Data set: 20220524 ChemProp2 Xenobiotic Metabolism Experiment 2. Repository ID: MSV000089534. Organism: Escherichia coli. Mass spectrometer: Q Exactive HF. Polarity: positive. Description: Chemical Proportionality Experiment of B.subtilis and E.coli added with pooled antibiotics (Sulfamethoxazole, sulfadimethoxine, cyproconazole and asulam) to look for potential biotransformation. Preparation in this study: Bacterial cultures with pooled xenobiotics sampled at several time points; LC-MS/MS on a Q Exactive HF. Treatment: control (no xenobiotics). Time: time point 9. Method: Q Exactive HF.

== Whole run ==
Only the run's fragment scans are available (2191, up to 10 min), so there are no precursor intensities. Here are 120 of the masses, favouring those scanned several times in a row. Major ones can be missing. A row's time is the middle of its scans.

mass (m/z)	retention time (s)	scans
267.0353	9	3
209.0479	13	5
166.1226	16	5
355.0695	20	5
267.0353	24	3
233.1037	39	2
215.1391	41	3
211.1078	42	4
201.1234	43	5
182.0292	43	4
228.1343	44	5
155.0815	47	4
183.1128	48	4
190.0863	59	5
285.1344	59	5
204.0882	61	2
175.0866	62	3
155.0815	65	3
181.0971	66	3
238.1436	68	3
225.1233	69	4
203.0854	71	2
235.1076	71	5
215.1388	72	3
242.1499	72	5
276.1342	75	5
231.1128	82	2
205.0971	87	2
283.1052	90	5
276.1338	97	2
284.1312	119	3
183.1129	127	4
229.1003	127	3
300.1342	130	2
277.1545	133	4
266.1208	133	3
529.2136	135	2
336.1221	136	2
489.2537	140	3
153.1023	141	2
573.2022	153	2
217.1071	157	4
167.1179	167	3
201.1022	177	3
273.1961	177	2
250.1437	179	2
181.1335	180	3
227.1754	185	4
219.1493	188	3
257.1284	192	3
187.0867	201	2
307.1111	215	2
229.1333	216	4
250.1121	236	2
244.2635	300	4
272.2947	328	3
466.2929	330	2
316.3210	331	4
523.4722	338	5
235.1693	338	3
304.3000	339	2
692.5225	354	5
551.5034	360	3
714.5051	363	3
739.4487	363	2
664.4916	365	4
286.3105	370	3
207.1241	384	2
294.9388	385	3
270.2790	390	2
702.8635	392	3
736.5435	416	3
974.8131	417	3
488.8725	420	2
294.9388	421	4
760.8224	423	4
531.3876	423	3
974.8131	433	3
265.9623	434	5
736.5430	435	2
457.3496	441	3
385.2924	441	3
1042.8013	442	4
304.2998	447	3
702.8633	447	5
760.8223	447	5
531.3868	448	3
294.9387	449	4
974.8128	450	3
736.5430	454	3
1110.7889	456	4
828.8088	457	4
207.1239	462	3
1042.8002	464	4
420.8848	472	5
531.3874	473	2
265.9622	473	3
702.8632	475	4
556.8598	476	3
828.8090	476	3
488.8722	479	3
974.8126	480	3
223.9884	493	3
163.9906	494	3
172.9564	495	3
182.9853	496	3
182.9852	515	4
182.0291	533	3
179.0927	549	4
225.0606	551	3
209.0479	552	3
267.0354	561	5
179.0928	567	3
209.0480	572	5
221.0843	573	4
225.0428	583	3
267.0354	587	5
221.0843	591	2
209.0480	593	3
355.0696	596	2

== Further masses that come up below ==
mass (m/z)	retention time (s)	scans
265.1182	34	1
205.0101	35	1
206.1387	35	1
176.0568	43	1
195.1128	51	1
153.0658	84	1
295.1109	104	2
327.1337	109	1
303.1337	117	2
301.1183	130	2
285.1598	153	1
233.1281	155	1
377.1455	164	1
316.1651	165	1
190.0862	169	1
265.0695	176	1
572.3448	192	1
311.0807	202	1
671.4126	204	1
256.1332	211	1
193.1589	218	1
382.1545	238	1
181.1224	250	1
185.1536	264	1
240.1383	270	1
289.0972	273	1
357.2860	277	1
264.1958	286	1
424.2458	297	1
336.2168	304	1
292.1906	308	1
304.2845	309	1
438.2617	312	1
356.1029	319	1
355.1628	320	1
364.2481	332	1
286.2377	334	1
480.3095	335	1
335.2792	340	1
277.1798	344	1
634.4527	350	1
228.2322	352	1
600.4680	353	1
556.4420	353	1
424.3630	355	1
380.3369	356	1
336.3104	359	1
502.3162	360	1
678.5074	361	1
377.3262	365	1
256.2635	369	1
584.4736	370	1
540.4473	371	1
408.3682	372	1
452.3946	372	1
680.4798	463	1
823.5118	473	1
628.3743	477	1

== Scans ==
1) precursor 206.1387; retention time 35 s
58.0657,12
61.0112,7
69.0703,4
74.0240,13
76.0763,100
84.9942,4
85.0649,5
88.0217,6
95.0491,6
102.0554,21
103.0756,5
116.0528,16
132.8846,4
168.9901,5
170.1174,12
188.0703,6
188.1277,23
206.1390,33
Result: Losses: H2O (water) to 188.1277. Dexpanthenol, C9H19NO4, [M+H]+, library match (level 2). SMILES CC(C)(CO)C(O)C(=O)NCCCO Isomers are not excluded. Class: Lipids and lipid-like molecules / Fatty Acyls.

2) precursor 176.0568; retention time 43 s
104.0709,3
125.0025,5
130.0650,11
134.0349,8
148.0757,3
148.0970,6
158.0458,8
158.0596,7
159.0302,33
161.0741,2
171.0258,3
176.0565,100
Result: Losses from the precursor: NH3 to 159.0302, H2O to 158.0458. Assigned product ions: 158.0458 C7H4N5+, 134.0349 C6H4N3O+. Likely N#Cc1c[nH]c2nc(N)[nH]c(=O)c12 (C7H5N5O, [M+H]+). Estimated probability 0.81. Class: Pyrrolopyrimidines.
Chance of each structure for C7H5N5O [M+H]+:
  N#Cc1c[nH]c2nc(N)[nH]c(=O)c12 81%
  2-amino-8-ethynyl-1,7-dihydropurin-6-one, C#Cc1nc2nc(N)[nH]c(=O)c2[nH]1 5%
  not listed 14%

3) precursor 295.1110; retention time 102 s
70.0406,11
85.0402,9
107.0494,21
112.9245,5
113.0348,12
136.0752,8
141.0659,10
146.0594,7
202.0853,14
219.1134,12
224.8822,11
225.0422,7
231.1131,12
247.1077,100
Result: Losses from the precursor: CH4S to 247.1077. Peaks explained: 247.1077 C13H15N2O3+, 113.0348 C4H5N2O2+, 107.0494 C7H7O+. Likely CSCCC1NC(=O)C(Cc2ccc(O)cc2)NC1=O or a close isomer (C14H18N2O3S, [M+H]+). Estimated probability 0.76. Class: Carboxylic acids and derivatives.

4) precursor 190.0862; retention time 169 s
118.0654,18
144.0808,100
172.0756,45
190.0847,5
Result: Losses from the precursor: H2O to 172.0756, CH2O2 to 144.0808. Peaks explained: 172.0756 C11H10NO+, 144.0808 C10H10N+, 118.0654 C8H8N+. Tentatively 2-hydroxy-1-(1H-indol-3-yl)propan-1-one, CC(O)C(=O)c1c[nH]c2ccccc12 (C11H11NO2, [M+H]+). Estimated probability 0.51.
Chance of each structure for C11H11NO2 [M+H]+:
  2-hydroxy-1-(1H-indol-3-yl)propan-1-one, CC(O)C(=O)c1c[nH]c2ccccc12 51%
  not listed 49%

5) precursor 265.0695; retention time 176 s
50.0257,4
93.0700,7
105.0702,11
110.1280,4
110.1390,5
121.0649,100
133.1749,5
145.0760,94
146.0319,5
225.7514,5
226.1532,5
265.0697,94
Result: Likely lumichrome, Cc1cc2nc3[nH]c(=O)[nH]c(=O)c3nc2cc1C (C12H10N4O2, [M+Na]+). Estimated probability 0.88. Class: Pteridines and derivatives. This ion alone may not settle the call.

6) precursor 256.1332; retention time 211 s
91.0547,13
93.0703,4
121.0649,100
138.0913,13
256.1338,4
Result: Fragment formulas: 138.0913 C8H12NO+, 121.0649 C8H9O+, 91.0547 C7H7+. Tentatively N-[2-(4-hydroxyphenyl)ethyl]-2-phenylacetamide, O=C(Cc1ccccc1)NCCc1ccc(O)cc1 (C16H17NO2, [M+H]+). Estimated probability 0.68.
Chance of each structure for C16H17NO2 [M+H]+:
  N-[2-(4-hydroxyphenyl)ethyl]-2-phenylacetamide, O=C(Cc1ccccc1)NCCc1ccc(O)cc1 68%
  not listed 32%

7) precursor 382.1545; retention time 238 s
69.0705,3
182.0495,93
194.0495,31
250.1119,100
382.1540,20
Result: Losses from the precursor: C5H8O4 to 250.1119. Fragments: 194.0495 C7H8N5S+, 182.0495 C6H8N5S+. Likely CSc1nc(NCC=C(C)C)c2ncn(C3OC(CO)C(O)C3O)c2n1 (C16H23N5O4S, [M+H]+). Estimated probability 0.78. Class: Purine nucleosides.
Chance of each structure for C16H23N5O4S [M+H]+:
  CSc1nc(NCC=C(C)C)c2ncn(C3OC(CO)C(O)C3O)c2n1 78%
  not listed 22%

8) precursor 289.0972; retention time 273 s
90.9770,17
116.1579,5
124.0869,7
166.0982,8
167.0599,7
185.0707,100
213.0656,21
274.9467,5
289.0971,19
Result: Fragments: 213.0656 C12H9N2O2+, 185.0707 C11H9N2O+, 167.0599 C11H7N2+. Tentatively Eudistomin y1, O=C(c1ccc(O)cc1)c1nccc2c1[nH]c1ccccc12 (C18H12N2O2, [M+H]+). Estimated probability 0.52.
Chance of each structure for C18H12N2O2 [M+H]+:
  Eudistomin y1, O=C(c1ccc(O)cc1)c1nccc2c1[nH]c1ccccc12 52%
  not listed 48%

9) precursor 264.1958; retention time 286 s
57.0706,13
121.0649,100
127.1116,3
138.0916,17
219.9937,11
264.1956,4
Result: C16H25NO2, seen as [M+H]+; assigned to N-[2-(4-hydroxyphenyl)ethyl]octanamide, CCCCCCCC(=O)NCCc1ccc(O)cc1. Estimated probability 0.91. Class: Phenols.
Chance of each structure for C16H25NO2 [M+H]+:
  N-[2-(4-hydroxyphenyl)ethyl]octanamide, CCCCCCCC(=O)NCCc1ccc(O)cc1 91%
  not listed 9%

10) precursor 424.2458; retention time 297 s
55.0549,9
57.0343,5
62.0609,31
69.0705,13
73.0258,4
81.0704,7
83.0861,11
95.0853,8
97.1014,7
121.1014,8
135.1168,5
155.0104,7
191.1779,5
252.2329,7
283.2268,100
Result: Assigned ions: 283.2268 C17H31O3+, 83.0861 C6H11+, 69.0705 C5H9+, 62.0609 C2H8NO+. lysophosphatidylethanolamine; LPE 14:1; C19H38NO7P; [M+H]+.

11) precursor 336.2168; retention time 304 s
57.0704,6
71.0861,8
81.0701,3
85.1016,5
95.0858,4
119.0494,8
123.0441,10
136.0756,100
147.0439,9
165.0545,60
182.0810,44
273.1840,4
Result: Characteristic ions: 136.0756 tyrosine immonium. [M+H]+, C19H29NO4, CCCCCCCCCC(=O)NC(Cc1ccc(O)cc1)C(=O)O, C10:0 N-Acyl Tyrosine [level 2]. (Organic acids and derivatives > Carboxylic acids and derivatives)

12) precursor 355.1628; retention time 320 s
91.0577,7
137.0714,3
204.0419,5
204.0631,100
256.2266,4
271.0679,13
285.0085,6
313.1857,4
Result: C18H24N2O4, seen as [M+Na]+; assigned to Isoxaben, CCC(C)(CC)c1cc(NC(=O)c2c(OC)cccc2OC)on1. Estimated probability 0.91. Class: Benzene and substituted derivatives.
Chance of each structure for C18H24N2O4 [M+Na]+:
  Isoxaben, CCC(C)(CC)c1cc(NC(=O)c2c(OC)cccc2OC)on1 91%
  not listed 9%

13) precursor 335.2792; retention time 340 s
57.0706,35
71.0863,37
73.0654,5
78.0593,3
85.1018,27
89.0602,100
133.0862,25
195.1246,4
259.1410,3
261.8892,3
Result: Peaks explained: 85.1018 C6H13+, 73.0654 C4H9O+, 71.0863 C5H11+, 57.0706 C4H9+. Tentatively 2-[2-[2-(2-decoxyethoxy)ethoxy]ethoxy]ethanol, CCCCCCCCCCOCCOCCOCCOCCO or a related isomer (C18H38O5, [M+H]+). Estimated probability 0.69. Class: Organooxygen compounds.

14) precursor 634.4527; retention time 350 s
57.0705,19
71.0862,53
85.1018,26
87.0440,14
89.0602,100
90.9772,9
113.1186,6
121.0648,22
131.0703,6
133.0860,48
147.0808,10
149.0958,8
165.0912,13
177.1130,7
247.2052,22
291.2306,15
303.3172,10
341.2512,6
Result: Fragment formulas: 133.0860 C6H13O3+, 89.0602 C4H9O2+, 71.0862 C5H11+. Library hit: Nonoxynol-9; C33H60O10; [M+NH4]+; CCCCCCCCCc1ccc(OCCOCCOCCOCCOCCOCCOCCOCCOCCO)cc1. Compound class: Benzenoids / Phenol ethers.

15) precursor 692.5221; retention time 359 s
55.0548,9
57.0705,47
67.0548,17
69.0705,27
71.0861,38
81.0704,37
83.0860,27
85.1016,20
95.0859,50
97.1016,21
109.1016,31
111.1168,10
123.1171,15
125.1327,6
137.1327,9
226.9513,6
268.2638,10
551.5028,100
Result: Fragments: 551.5028 C35H67O4+, 95.0859 C7H11+. Level 3: PE 32:0 | C37H74NO8P | [M+H]+.

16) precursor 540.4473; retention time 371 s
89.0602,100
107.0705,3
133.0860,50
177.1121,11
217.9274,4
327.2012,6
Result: Tentatively CCCCCCCCCCCCCCOCCOCCOCCOCCOCCOCCOCCO or a related isomer (C28H58O8, [M+NH4]+). Estimated probability 0.60. Class: Organooxygen compounds.

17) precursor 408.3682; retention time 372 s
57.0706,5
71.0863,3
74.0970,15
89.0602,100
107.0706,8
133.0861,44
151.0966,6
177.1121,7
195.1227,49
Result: Assigned ions: 195.1227 C8H19O5+, 151.0966 C6H15O4+, 107.0706 C4H11O3+, 57.0706 C4H9+. Tentatively 2-[2-[2-(2-tetradecoxyethoxy)ethoxy]ethoxy]ethanol, CCCCCCCCCCCCCCOCCOCCOCCOCCO or a related isomer (C22H46O5, [M+NH4]+). Estimated probability 0.64. Class: Organooxygen compounds.

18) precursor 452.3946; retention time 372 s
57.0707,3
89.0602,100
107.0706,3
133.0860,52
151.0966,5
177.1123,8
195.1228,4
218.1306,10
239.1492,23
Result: Assigned product ions: 239.1492 C10H23O6+, 151.0966 C6H15O4+. Likely CCCCCCCCCCCCCCOCCOCCOCCOCCOCCO or a close isomer (C24H50O6, [M+NH4]+). Estimated probability 0.74. Class: Organooxygen compounds.

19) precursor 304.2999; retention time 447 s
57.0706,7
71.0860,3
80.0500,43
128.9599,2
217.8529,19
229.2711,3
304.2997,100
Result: Fragment formulas: 80.0500 C5H6N+, 71.0860 C5H11+, 57.0706 C4H9+. [M]+ of C21H38N: Cetylpyridinium, CCCCCCCCCCCCCCCC[n+]1ccccc1, or an isomer much like it. Estimated probability 0.94. Class: Pyridines and derivatives.

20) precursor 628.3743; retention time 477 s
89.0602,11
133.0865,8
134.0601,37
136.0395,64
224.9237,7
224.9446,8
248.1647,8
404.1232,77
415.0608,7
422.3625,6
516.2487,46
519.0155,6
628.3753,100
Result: Assigned product ions: 404.1232 C22H18N3O5+, 136.0395 C7H6NO2+. [M+H]+ of Bemotrizinol (C38H49N3O5); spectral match. c1cc(-c2nc(-c3ccc(OCC(CC)CCCC)cc3O)nc(-c3ccc(OCC(CC)CCCC)cc3O)n2)ccc1OC No standard was run, so an isomer is possible. Compound class: Benzenoids > Phenol ethers.

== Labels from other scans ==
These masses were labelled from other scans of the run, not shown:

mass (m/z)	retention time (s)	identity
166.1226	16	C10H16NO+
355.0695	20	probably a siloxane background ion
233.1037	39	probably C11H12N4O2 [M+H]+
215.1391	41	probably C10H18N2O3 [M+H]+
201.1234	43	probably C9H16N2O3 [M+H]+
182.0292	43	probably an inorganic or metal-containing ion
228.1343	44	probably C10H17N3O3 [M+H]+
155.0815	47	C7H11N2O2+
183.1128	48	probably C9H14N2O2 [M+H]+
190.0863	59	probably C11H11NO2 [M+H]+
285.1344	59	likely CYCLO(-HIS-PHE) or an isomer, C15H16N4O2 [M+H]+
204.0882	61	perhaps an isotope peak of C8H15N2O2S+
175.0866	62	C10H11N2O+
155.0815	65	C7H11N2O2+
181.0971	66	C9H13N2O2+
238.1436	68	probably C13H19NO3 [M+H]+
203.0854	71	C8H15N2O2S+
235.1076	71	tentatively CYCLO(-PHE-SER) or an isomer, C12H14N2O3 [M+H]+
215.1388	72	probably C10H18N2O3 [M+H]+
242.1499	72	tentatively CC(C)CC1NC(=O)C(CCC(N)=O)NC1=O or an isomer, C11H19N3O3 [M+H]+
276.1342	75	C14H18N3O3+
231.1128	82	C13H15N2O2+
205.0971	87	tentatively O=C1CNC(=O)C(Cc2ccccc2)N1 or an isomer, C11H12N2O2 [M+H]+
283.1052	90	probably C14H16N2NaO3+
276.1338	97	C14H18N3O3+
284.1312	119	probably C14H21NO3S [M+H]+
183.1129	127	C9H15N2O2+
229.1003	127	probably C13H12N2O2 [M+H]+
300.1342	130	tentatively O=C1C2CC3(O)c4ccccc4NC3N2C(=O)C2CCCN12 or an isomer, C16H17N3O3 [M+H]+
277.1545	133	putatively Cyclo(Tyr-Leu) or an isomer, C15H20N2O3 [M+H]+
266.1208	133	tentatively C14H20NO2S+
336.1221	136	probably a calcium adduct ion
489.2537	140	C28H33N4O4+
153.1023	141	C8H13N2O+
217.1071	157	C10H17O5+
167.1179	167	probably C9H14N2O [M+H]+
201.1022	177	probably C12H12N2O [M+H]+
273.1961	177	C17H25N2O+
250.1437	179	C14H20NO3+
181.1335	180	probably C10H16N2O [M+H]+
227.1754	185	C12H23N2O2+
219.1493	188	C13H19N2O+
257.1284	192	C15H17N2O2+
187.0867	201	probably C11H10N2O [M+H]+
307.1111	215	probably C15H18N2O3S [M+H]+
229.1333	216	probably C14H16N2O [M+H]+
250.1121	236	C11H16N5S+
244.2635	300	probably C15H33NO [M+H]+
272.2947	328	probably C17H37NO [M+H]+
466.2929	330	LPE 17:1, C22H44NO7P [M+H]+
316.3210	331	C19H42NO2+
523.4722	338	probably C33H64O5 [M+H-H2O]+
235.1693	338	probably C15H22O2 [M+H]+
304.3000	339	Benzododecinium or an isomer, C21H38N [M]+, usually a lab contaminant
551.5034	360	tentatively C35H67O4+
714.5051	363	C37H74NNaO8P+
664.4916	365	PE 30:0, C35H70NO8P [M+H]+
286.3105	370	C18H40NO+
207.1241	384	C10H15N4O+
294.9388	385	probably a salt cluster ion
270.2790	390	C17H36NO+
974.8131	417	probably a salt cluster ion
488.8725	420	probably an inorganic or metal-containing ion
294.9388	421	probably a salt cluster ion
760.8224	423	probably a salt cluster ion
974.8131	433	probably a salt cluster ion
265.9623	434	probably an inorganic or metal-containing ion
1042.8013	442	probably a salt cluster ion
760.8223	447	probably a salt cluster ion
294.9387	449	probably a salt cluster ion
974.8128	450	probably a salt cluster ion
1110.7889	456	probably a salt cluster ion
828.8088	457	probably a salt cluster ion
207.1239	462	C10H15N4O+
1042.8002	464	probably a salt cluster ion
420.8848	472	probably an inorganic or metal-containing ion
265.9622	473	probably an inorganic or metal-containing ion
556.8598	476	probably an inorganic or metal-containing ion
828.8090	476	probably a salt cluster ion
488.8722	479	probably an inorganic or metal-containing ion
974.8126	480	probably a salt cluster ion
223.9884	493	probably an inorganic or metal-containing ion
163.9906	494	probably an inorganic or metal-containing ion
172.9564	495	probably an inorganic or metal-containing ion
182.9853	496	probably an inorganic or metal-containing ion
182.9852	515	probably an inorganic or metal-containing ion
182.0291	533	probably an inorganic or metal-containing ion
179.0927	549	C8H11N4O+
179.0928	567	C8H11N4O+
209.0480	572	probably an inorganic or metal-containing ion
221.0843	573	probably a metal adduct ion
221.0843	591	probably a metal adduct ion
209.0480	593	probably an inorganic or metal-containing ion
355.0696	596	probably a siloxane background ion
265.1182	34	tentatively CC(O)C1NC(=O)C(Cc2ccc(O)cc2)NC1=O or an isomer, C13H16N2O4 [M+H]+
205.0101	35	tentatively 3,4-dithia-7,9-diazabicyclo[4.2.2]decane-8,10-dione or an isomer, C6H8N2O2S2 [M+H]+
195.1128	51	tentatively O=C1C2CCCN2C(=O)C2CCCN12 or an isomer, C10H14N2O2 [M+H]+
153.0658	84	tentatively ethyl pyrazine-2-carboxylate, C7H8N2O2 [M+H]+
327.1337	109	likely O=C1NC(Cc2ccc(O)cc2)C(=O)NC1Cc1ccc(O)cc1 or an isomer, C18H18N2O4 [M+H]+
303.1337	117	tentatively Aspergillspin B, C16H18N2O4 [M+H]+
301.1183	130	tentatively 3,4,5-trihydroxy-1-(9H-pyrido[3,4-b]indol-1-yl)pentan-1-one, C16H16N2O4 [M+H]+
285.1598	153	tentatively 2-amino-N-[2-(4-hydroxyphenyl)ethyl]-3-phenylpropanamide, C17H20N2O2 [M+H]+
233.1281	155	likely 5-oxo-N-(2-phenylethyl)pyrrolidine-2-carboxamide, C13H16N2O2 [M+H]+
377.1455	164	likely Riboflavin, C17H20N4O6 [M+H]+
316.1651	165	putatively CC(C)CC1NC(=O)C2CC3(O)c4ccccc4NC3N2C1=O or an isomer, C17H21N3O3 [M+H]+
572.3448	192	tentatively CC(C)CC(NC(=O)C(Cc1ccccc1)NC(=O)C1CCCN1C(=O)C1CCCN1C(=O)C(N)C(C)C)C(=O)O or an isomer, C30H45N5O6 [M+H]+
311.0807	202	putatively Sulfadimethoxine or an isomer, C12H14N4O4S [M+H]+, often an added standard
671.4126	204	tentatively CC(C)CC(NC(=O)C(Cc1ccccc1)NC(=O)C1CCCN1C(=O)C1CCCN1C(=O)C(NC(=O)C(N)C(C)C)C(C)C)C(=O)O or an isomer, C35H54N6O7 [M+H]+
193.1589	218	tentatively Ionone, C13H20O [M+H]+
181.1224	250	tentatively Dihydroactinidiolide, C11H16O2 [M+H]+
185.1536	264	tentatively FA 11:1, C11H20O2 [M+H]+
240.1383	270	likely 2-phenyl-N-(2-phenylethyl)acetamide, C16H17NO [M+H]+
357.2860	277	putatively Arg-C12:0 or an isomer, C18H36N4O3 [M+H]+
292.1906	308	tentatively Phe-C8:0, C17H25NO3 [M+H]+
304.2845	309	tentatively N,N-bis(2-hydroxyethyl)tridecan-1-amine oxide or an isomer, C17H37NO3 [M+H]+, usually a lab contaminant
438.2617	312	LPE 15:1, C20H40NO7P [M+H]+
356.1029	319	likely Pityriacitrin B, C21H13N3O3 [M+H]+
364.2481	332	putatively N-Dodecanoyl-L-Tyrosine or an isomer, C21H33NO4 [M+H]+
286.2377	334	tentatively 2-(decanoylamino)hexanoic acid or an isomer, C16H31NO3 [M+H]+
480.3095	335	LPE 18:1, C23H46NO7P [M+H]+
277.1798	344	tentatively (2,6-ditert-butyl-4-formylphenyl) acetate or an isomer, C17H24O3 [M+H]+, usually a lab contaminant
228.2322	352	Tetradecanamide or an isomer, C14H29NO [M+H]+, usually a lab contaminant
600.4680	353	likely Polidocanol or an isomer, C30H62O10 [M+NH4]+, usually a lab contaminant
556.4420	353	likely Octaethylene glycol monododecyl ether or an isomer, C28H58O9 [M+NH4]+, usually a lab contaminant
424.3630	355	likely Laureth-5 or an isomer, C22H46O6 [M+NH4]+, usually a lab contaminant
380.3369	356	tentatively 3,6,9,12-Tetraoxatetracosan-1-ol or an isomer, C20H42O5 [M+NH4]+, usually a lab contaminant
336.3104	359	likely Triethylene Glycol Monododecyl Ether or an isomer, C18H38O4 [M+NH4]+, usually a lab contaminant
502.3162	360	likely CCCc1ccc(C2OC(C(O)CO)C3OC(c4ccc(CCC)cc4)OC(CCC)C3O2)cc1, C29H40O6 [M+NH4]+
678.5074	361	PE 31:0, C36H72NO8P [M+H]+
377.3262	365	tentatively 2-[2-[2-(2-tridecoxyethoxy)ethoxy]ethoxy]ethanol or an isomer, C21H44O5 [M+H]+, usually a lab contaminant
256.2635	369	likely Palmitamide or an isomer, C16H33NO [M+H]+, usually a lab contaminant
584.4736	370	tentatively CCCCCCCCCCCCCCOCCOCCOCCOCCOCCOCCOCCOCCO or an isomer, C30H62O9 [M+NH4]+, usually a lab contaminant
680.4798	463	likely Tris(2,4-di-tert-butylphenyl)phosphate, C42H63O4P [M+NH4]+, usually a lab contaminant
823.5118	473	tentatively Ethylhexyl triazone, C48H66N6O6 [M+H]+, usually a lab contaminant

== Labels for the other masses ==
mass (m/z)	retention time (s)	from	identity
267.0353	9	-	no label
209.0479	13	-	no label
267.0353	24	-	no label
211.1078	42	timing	probably [M+H-NH3]+ of the molecule that gives 228.1343 (C10H17N3O3)
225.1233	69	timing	probably [M+H-NH3]+ of the molecule that gives 242.1499 (tentatively CC(C)CC1NC(=O)C(CCC(N)=O)NC1=O or an isomer)
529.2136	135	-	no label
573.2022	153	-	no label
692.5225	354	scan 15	PE 32:0, C37H74NO8P [M+H]+
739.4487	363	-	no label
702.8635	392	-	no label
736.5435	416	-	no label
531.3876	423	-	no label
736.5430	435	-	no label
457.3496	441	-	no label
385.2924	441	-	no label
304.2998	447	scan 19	Cetylpyridinium or an isomer, C21H38N [M]+, usually a lab contaminant
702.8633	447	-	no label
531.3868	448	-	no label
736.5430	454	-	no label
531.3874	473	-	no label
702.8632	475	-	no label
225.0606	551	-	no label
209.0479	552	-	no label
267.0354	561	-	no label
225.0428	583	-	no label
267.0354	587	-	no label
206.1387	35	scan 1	putatively Dexpanthenol, C9H19NO4 [M+H]+
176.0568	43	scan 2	likely N#Cc1c[nH]c2nc(N)[nH]c(=O)c12, C7H5N5O [M+H]+
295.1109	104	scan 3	likely CSCCC1NC(=O)C(Cc2ccc(O)cc2)NC1=O or an isomer, C14H18N2O3S [M+H]+
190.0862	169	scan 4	tentatively 2-hydroxy-1-(1H-indol-3-yl)propan-1-one, C11H11NO2 [M+H]+
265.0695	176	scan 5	likely lumichrome, C12H10N4O2 [M+Na]+
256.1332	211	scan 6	tentatively N-[2-(4-hydroxyphenyl)ethyl]-2-phenylacetamide, C16H17NO2 [M+H]+
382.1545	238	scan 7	likely CSc1nc(NCC=C(C)C)c2ncn(C3OC(CO)C(O)C3O)c2n1, C16H23N5O4S [M+H]+
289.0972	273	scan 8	tentatively Eudistomin y1, C18H12N2O2 [M+H]+
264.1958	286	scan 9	N-[2-(4-hydroxyphenyl)ethyl]octanamide, C16H25NO2 [M+H]+
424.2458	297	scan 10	LPE 14:1, C19H38NO7P [M+H]+
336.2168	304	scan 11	putatively C10:0 N-Acyl Tyrosine, C19H29NO4 [M+H]+
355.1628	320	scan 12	Isoxaben, C18H24N2O4 [M+Na]+
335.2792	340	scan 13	tentatively 2-[2-[2-(2-decoxyethoxy)ethoxy]ethoxy]ethanol or an isomer, C18H38O5 [M+H]+, usually a lab contaminant
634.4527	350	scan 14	putatively Nonoxynol-9, C33H60O10 [M+NH4]+, usually a lab contaminant
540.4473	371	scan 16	tentatively CCCCCCCCCCCCCCOCCOCCOCCOCCOCCOCCOCCO or an isomer, C28H58O8 [M+NH4]+, usually a lab contaminant
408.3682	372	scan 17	tentatively 2-[2-[2-(2-tetradecoxyethoxy)ethoxy]ethoxy]ethanol or an isomer, C22H46O5 [M+NH4]+, usually a lab contaminant
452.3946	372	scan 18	likely CCCCCCCCCCCCCCOCCOCCOCCOCCOCCO or an isomer, C24H50O6 [M+NH4]+, usually a lab contaminant
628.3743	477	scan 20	putatively Bemotrizinol, C38H49N3O5 [M+H]+, usually a lab contaminant

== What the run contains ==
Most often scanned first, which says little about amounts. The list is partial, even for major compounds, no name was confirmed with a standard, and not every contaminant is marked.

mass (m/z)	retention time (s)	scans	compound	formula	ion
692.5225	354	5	PE 32:0	C37H74NO8P	[M+H]+
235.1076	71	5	tentatively CYCLO(-PHE-SER) or an isomer	C12H14N2O3	[M+H]+
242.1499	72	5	tentatively CC(C)CC1NC(=O)C(CCC(N)=O)NC1=O or an isomer	C11H19N3O3	[M+H]+
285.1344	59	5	likely CYCLO(-HIS-PHE) or an isomer	C15H16N4O2	[M+H]+
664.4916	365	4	PE 30:0	C35H70NO8P	[M+H]+
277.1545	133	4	putatively Cyclo(Tyr-Leu) or an isomer	C15H20N2O3	[M+H]+
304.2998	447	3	Cetylpyridinium or an isomer, usually a lab contaminant	C21H38N	[M]+
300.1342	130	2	tentatively O=C1C2CC3(O)c4ccccc4NC3N2C(=O)C2CCCN12 or an isomer	C16H17N3O3	[M+H]+
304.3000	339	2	Benzododecinium or an isomer, usually a lab contaminant	C21H38N	[M]+
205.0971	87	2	tentatively O=C1CNC(=O)C(Cc2ccccc2)N1 or an isomer	C11H12N2O2	[M+H]+
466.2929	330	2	LPE 17:1	C22H44NO7P	[M+H]+
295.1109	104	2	likely CSCCC1NC(=O)C(Cc2ccc(O)cc2)NC1=O or an isomer	C14H18N2O3S	[M+H]+
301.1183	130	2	tentatively 3,4,5-trihydroxy-1-(9H-pyrido[3,4-b]indol-1-yl)pentan-1-one	C16H16N2O4	[M+H]+
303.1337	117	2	tentatively Aspergillspin B	C16H18N2O4	[M+H]+
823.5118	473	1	tentatively Ethylhexyl triazone, usually a lab contaminant	C48H66N6O6	[M+H]+
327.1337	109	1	likely O=C1NC(Cc2ccc(O)cc2)C(=O)NC1Cc1ccc(O)cc1 or an isomer	C18H18N2O4	[M+H]+
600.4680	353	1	likely Polidocanol or an isomer, usually a lab contaminant	C30H62O10	[M+NH4]+
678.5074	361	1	PE 31:0	C36H72NO8P	[M+H]+
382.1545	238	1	likely CSc1nc(NCC=C(C)C)c2ncn(C3OC(CO)C(O)C3O)c2n1	C16H23N5O4S	[M+H]+
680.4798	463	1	likely Tris(2,4-di-tert-butylphenyl)phosphate, usually a lab contaminant	C42H63O4P	[M+NH4]+
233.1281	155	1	likely 5-oxo-N-(2-phenylethyl)pyrrolidine-2-carboxamide	C13H16N2O2	[M+H]+
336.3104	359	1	likely Triethylene Glycol Monododecyl Ether or an isomer, usually a lab contaminant	C18H38O4	[M+NH4]+
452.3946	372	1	likely CCCCCCCCCCCCCCOCCOCCOCCOCCOCCO or an isomer, usually a lab contaminant	C24H50O6	[M+NH4]+
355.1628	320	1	Isoxaben	C18H24N2O4	[M+Na]+
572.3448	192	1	tentatively CC(C)CC(NC(=O)C(Cc1ccccc1)NC(=O)C1CCCN1C(=O)C1CCCN1C(=O)C(N)C(C)C)C(=O)O or an isomer	C30H45N5O6	[M+H]+
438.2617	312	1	LPE 15:1	C20H40NO7P	[M+H]+
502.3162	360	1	likely CCCc1ccc(C2OC(C(O)CO)C3OC(c4ccc(CCC)cc4)OC(CCC)C3O2)cc1	C29H40O6	[M+NH4]+
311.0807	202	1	putatively Sulfadimethoxine or an isomer, often an added standard	C12H14N4O4S	[M+H]+
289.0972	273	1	tentatively Eudistomin y1	C18H12N2O2	[M+H]+
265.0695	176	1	likely lumichrome	C12H10N4O2	[M+Na]+
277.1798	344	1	tentatively (2,6-ditert-butyl-4-formylphenyl) acetate or an isomer, usually a lab contaminant	C17H24O3	[M+H]+
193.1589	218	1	tentatively Ionone	C13H20O	[M+H]+
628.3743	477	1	putatively Bemotrizinol, usually a lab contaminant	C38H49N3O5	[M+H]+
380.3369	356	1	tentatively 3,6,9,12-Tetraoxatetracosan-1-ol or an isomer, usually a lab contaminant	C20H42O5	[M+NH4]+
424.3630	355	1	likely Laureth-5 or an isomer, usually a lab contaminant	C22H46O6	[M+NH4]+
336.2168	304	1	putatively C10:0 N-Acyl Tyrosine	C19H29NO4	[M+H]+
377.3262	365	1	tentatively 2-[2-[2-(2-tridecoxyethoxy)ethoxy]ethoxy]ethanol or an isomer, usually a lab contaminant	C21H44O5	[M+H]+
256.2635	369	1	likely Palmitamide or an isomer, usually a lab contaminant	C16H33NO	[M+H]+
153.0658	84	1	tentatively ethyl pyrazine-2-carboxylate	C7H8N2O2	[M+H]+
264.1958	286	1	N-[2-(4-hydroxyphenyl)ethyl]octanamide	C16H25NO2	[M+H]+
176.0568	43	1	likely N#Cc1c[nH]c2nc(N)[nH]c(=O)c12	C7H5N5O	[M+H]+
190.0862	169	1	tentatively 2-hydroxy-1-(1H-indol-3-yl)propan-1-one	C11H11NO2	[M+H]+
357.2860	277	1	putatively Arg-C12:0 or an isomer	C18H36N4O3	[M+H]+
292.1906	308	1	tentatively Phe-C8:0	C17H25NO3	[M+H]+
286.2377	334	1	tentatively 2-(decanoylamino)hexanoic acid or an isomer	C16H31NO3	[M+H]+
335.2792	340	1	tentatively 2-[2-[2-(2-decoxyethoxy)ethoxy]ethoxy]ethanol or an isomer, usually a lab contaminant	C18H38O5	[M+H]+
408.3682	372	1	tentatively 2-[2-[2-(2-tetradecoxyethoxy)ethoxy]ethoxy]ethanol or an isomer, usually a lab contaminant	C22H46O5	[M+NH4]+
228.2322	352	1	Tetradecanamide or an isomer, usually a lab contaminant	C14H29NO	[M+H]+
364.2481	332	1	putatively N-Dodecanoyl-L-Tyrosine or an isomer	C21H33NO4	[M+H]+
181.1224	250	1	tentatively Dihydroactinidiolide	C11H16O2	[M+H]+
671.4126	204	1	tentatively CC(C)CC(NC(=O)C(Cc1ccccc1)NC(=O)C1CCCN1C(=O)C1CCCN1C(=O)C(NC(=O)C(N)C(C)C)C(C)C)C(=O)O or an isomer	C35H54N6O7	[M+H]+
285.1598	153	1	tentatively 2-amino-N-[2-(4-hydroxyphenyl)ethyl]-3-phenylpropanamide	C17H20N2O2	[M+H]+
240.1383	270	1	likely 2-phenyl-N-(2-phenylethyl)acetamide	C16H17NO	[M+H]+
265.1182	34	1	tentatively CC(O)C1NC(=O)C(Cc2ccc(O)cc2)NC1=O or an isomer	C13H16N2O4	[M+H]+
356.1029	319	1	likely Pityriacitrin B	C21H13N3O3	[M+H]+
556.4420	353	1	likely Octaethylene glycol monododecyl ether or an isomer, usually a lab contaminant	C28H58O9	[M+NH4]+
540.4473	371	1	tentatively CCCCCCCCCCCCCCOCCOCCOCCOCCOCCOCCOCCO or an isomer, usually a lab contaminant	C28H58O8	[M+NH4]+
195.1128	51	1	tentatively O=C1C2CCCN2C(=O)C2CCCN12 or an isomer	C10H14N2O2	[M+H]+
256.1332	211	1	tentatively N-[2-(4-hydroxyphenyl)ethyl]-2-phenylacetamide	C16H17NO2	[M+H]+
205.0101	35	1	tentatively 3,4-dithia-7,9-diazabicyclo[4.2.2]decane-8,10-dione or an isomer	C6H8N2O2S2	[M+H]+
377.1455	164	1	likely Riboflavin	C17H20N4O6	[M+H]+
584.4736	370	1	tentatively CCCCCCCCCCCCCCOCCOCCOCCOCCOCCOCCOCCOCCO or an isomer, usually a lab contaminant	C30H62O9	[M+NH4]+
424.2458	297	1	LPE 14:1	C19H38NO7P	[M+H]+
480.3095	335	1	LPE 18:1	C23H46NO7P	[M+H]+
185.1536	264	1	tentatively FA 11:1	C11H20O2	[M+H]+
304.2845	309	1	tentatively N,N-bis(2-hydroxyethyl)tridecan-1-amine oxide or an isomer, usually a lab contaminant	C17H37NO3	[M+H]+
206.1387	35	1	putatively Dexpanthenol	C9H19NO4	[M+H]+
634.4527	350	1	putatively Nonoxynol-9, usually a lab contaminant	C33H60O10	[M+NH4]+
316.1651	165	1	putatively CC(C)CC1NC(=O)C2CC3(O)c4ccccc4NC3N2C1=O or an isomer	C17H21N3O3	[M+H]+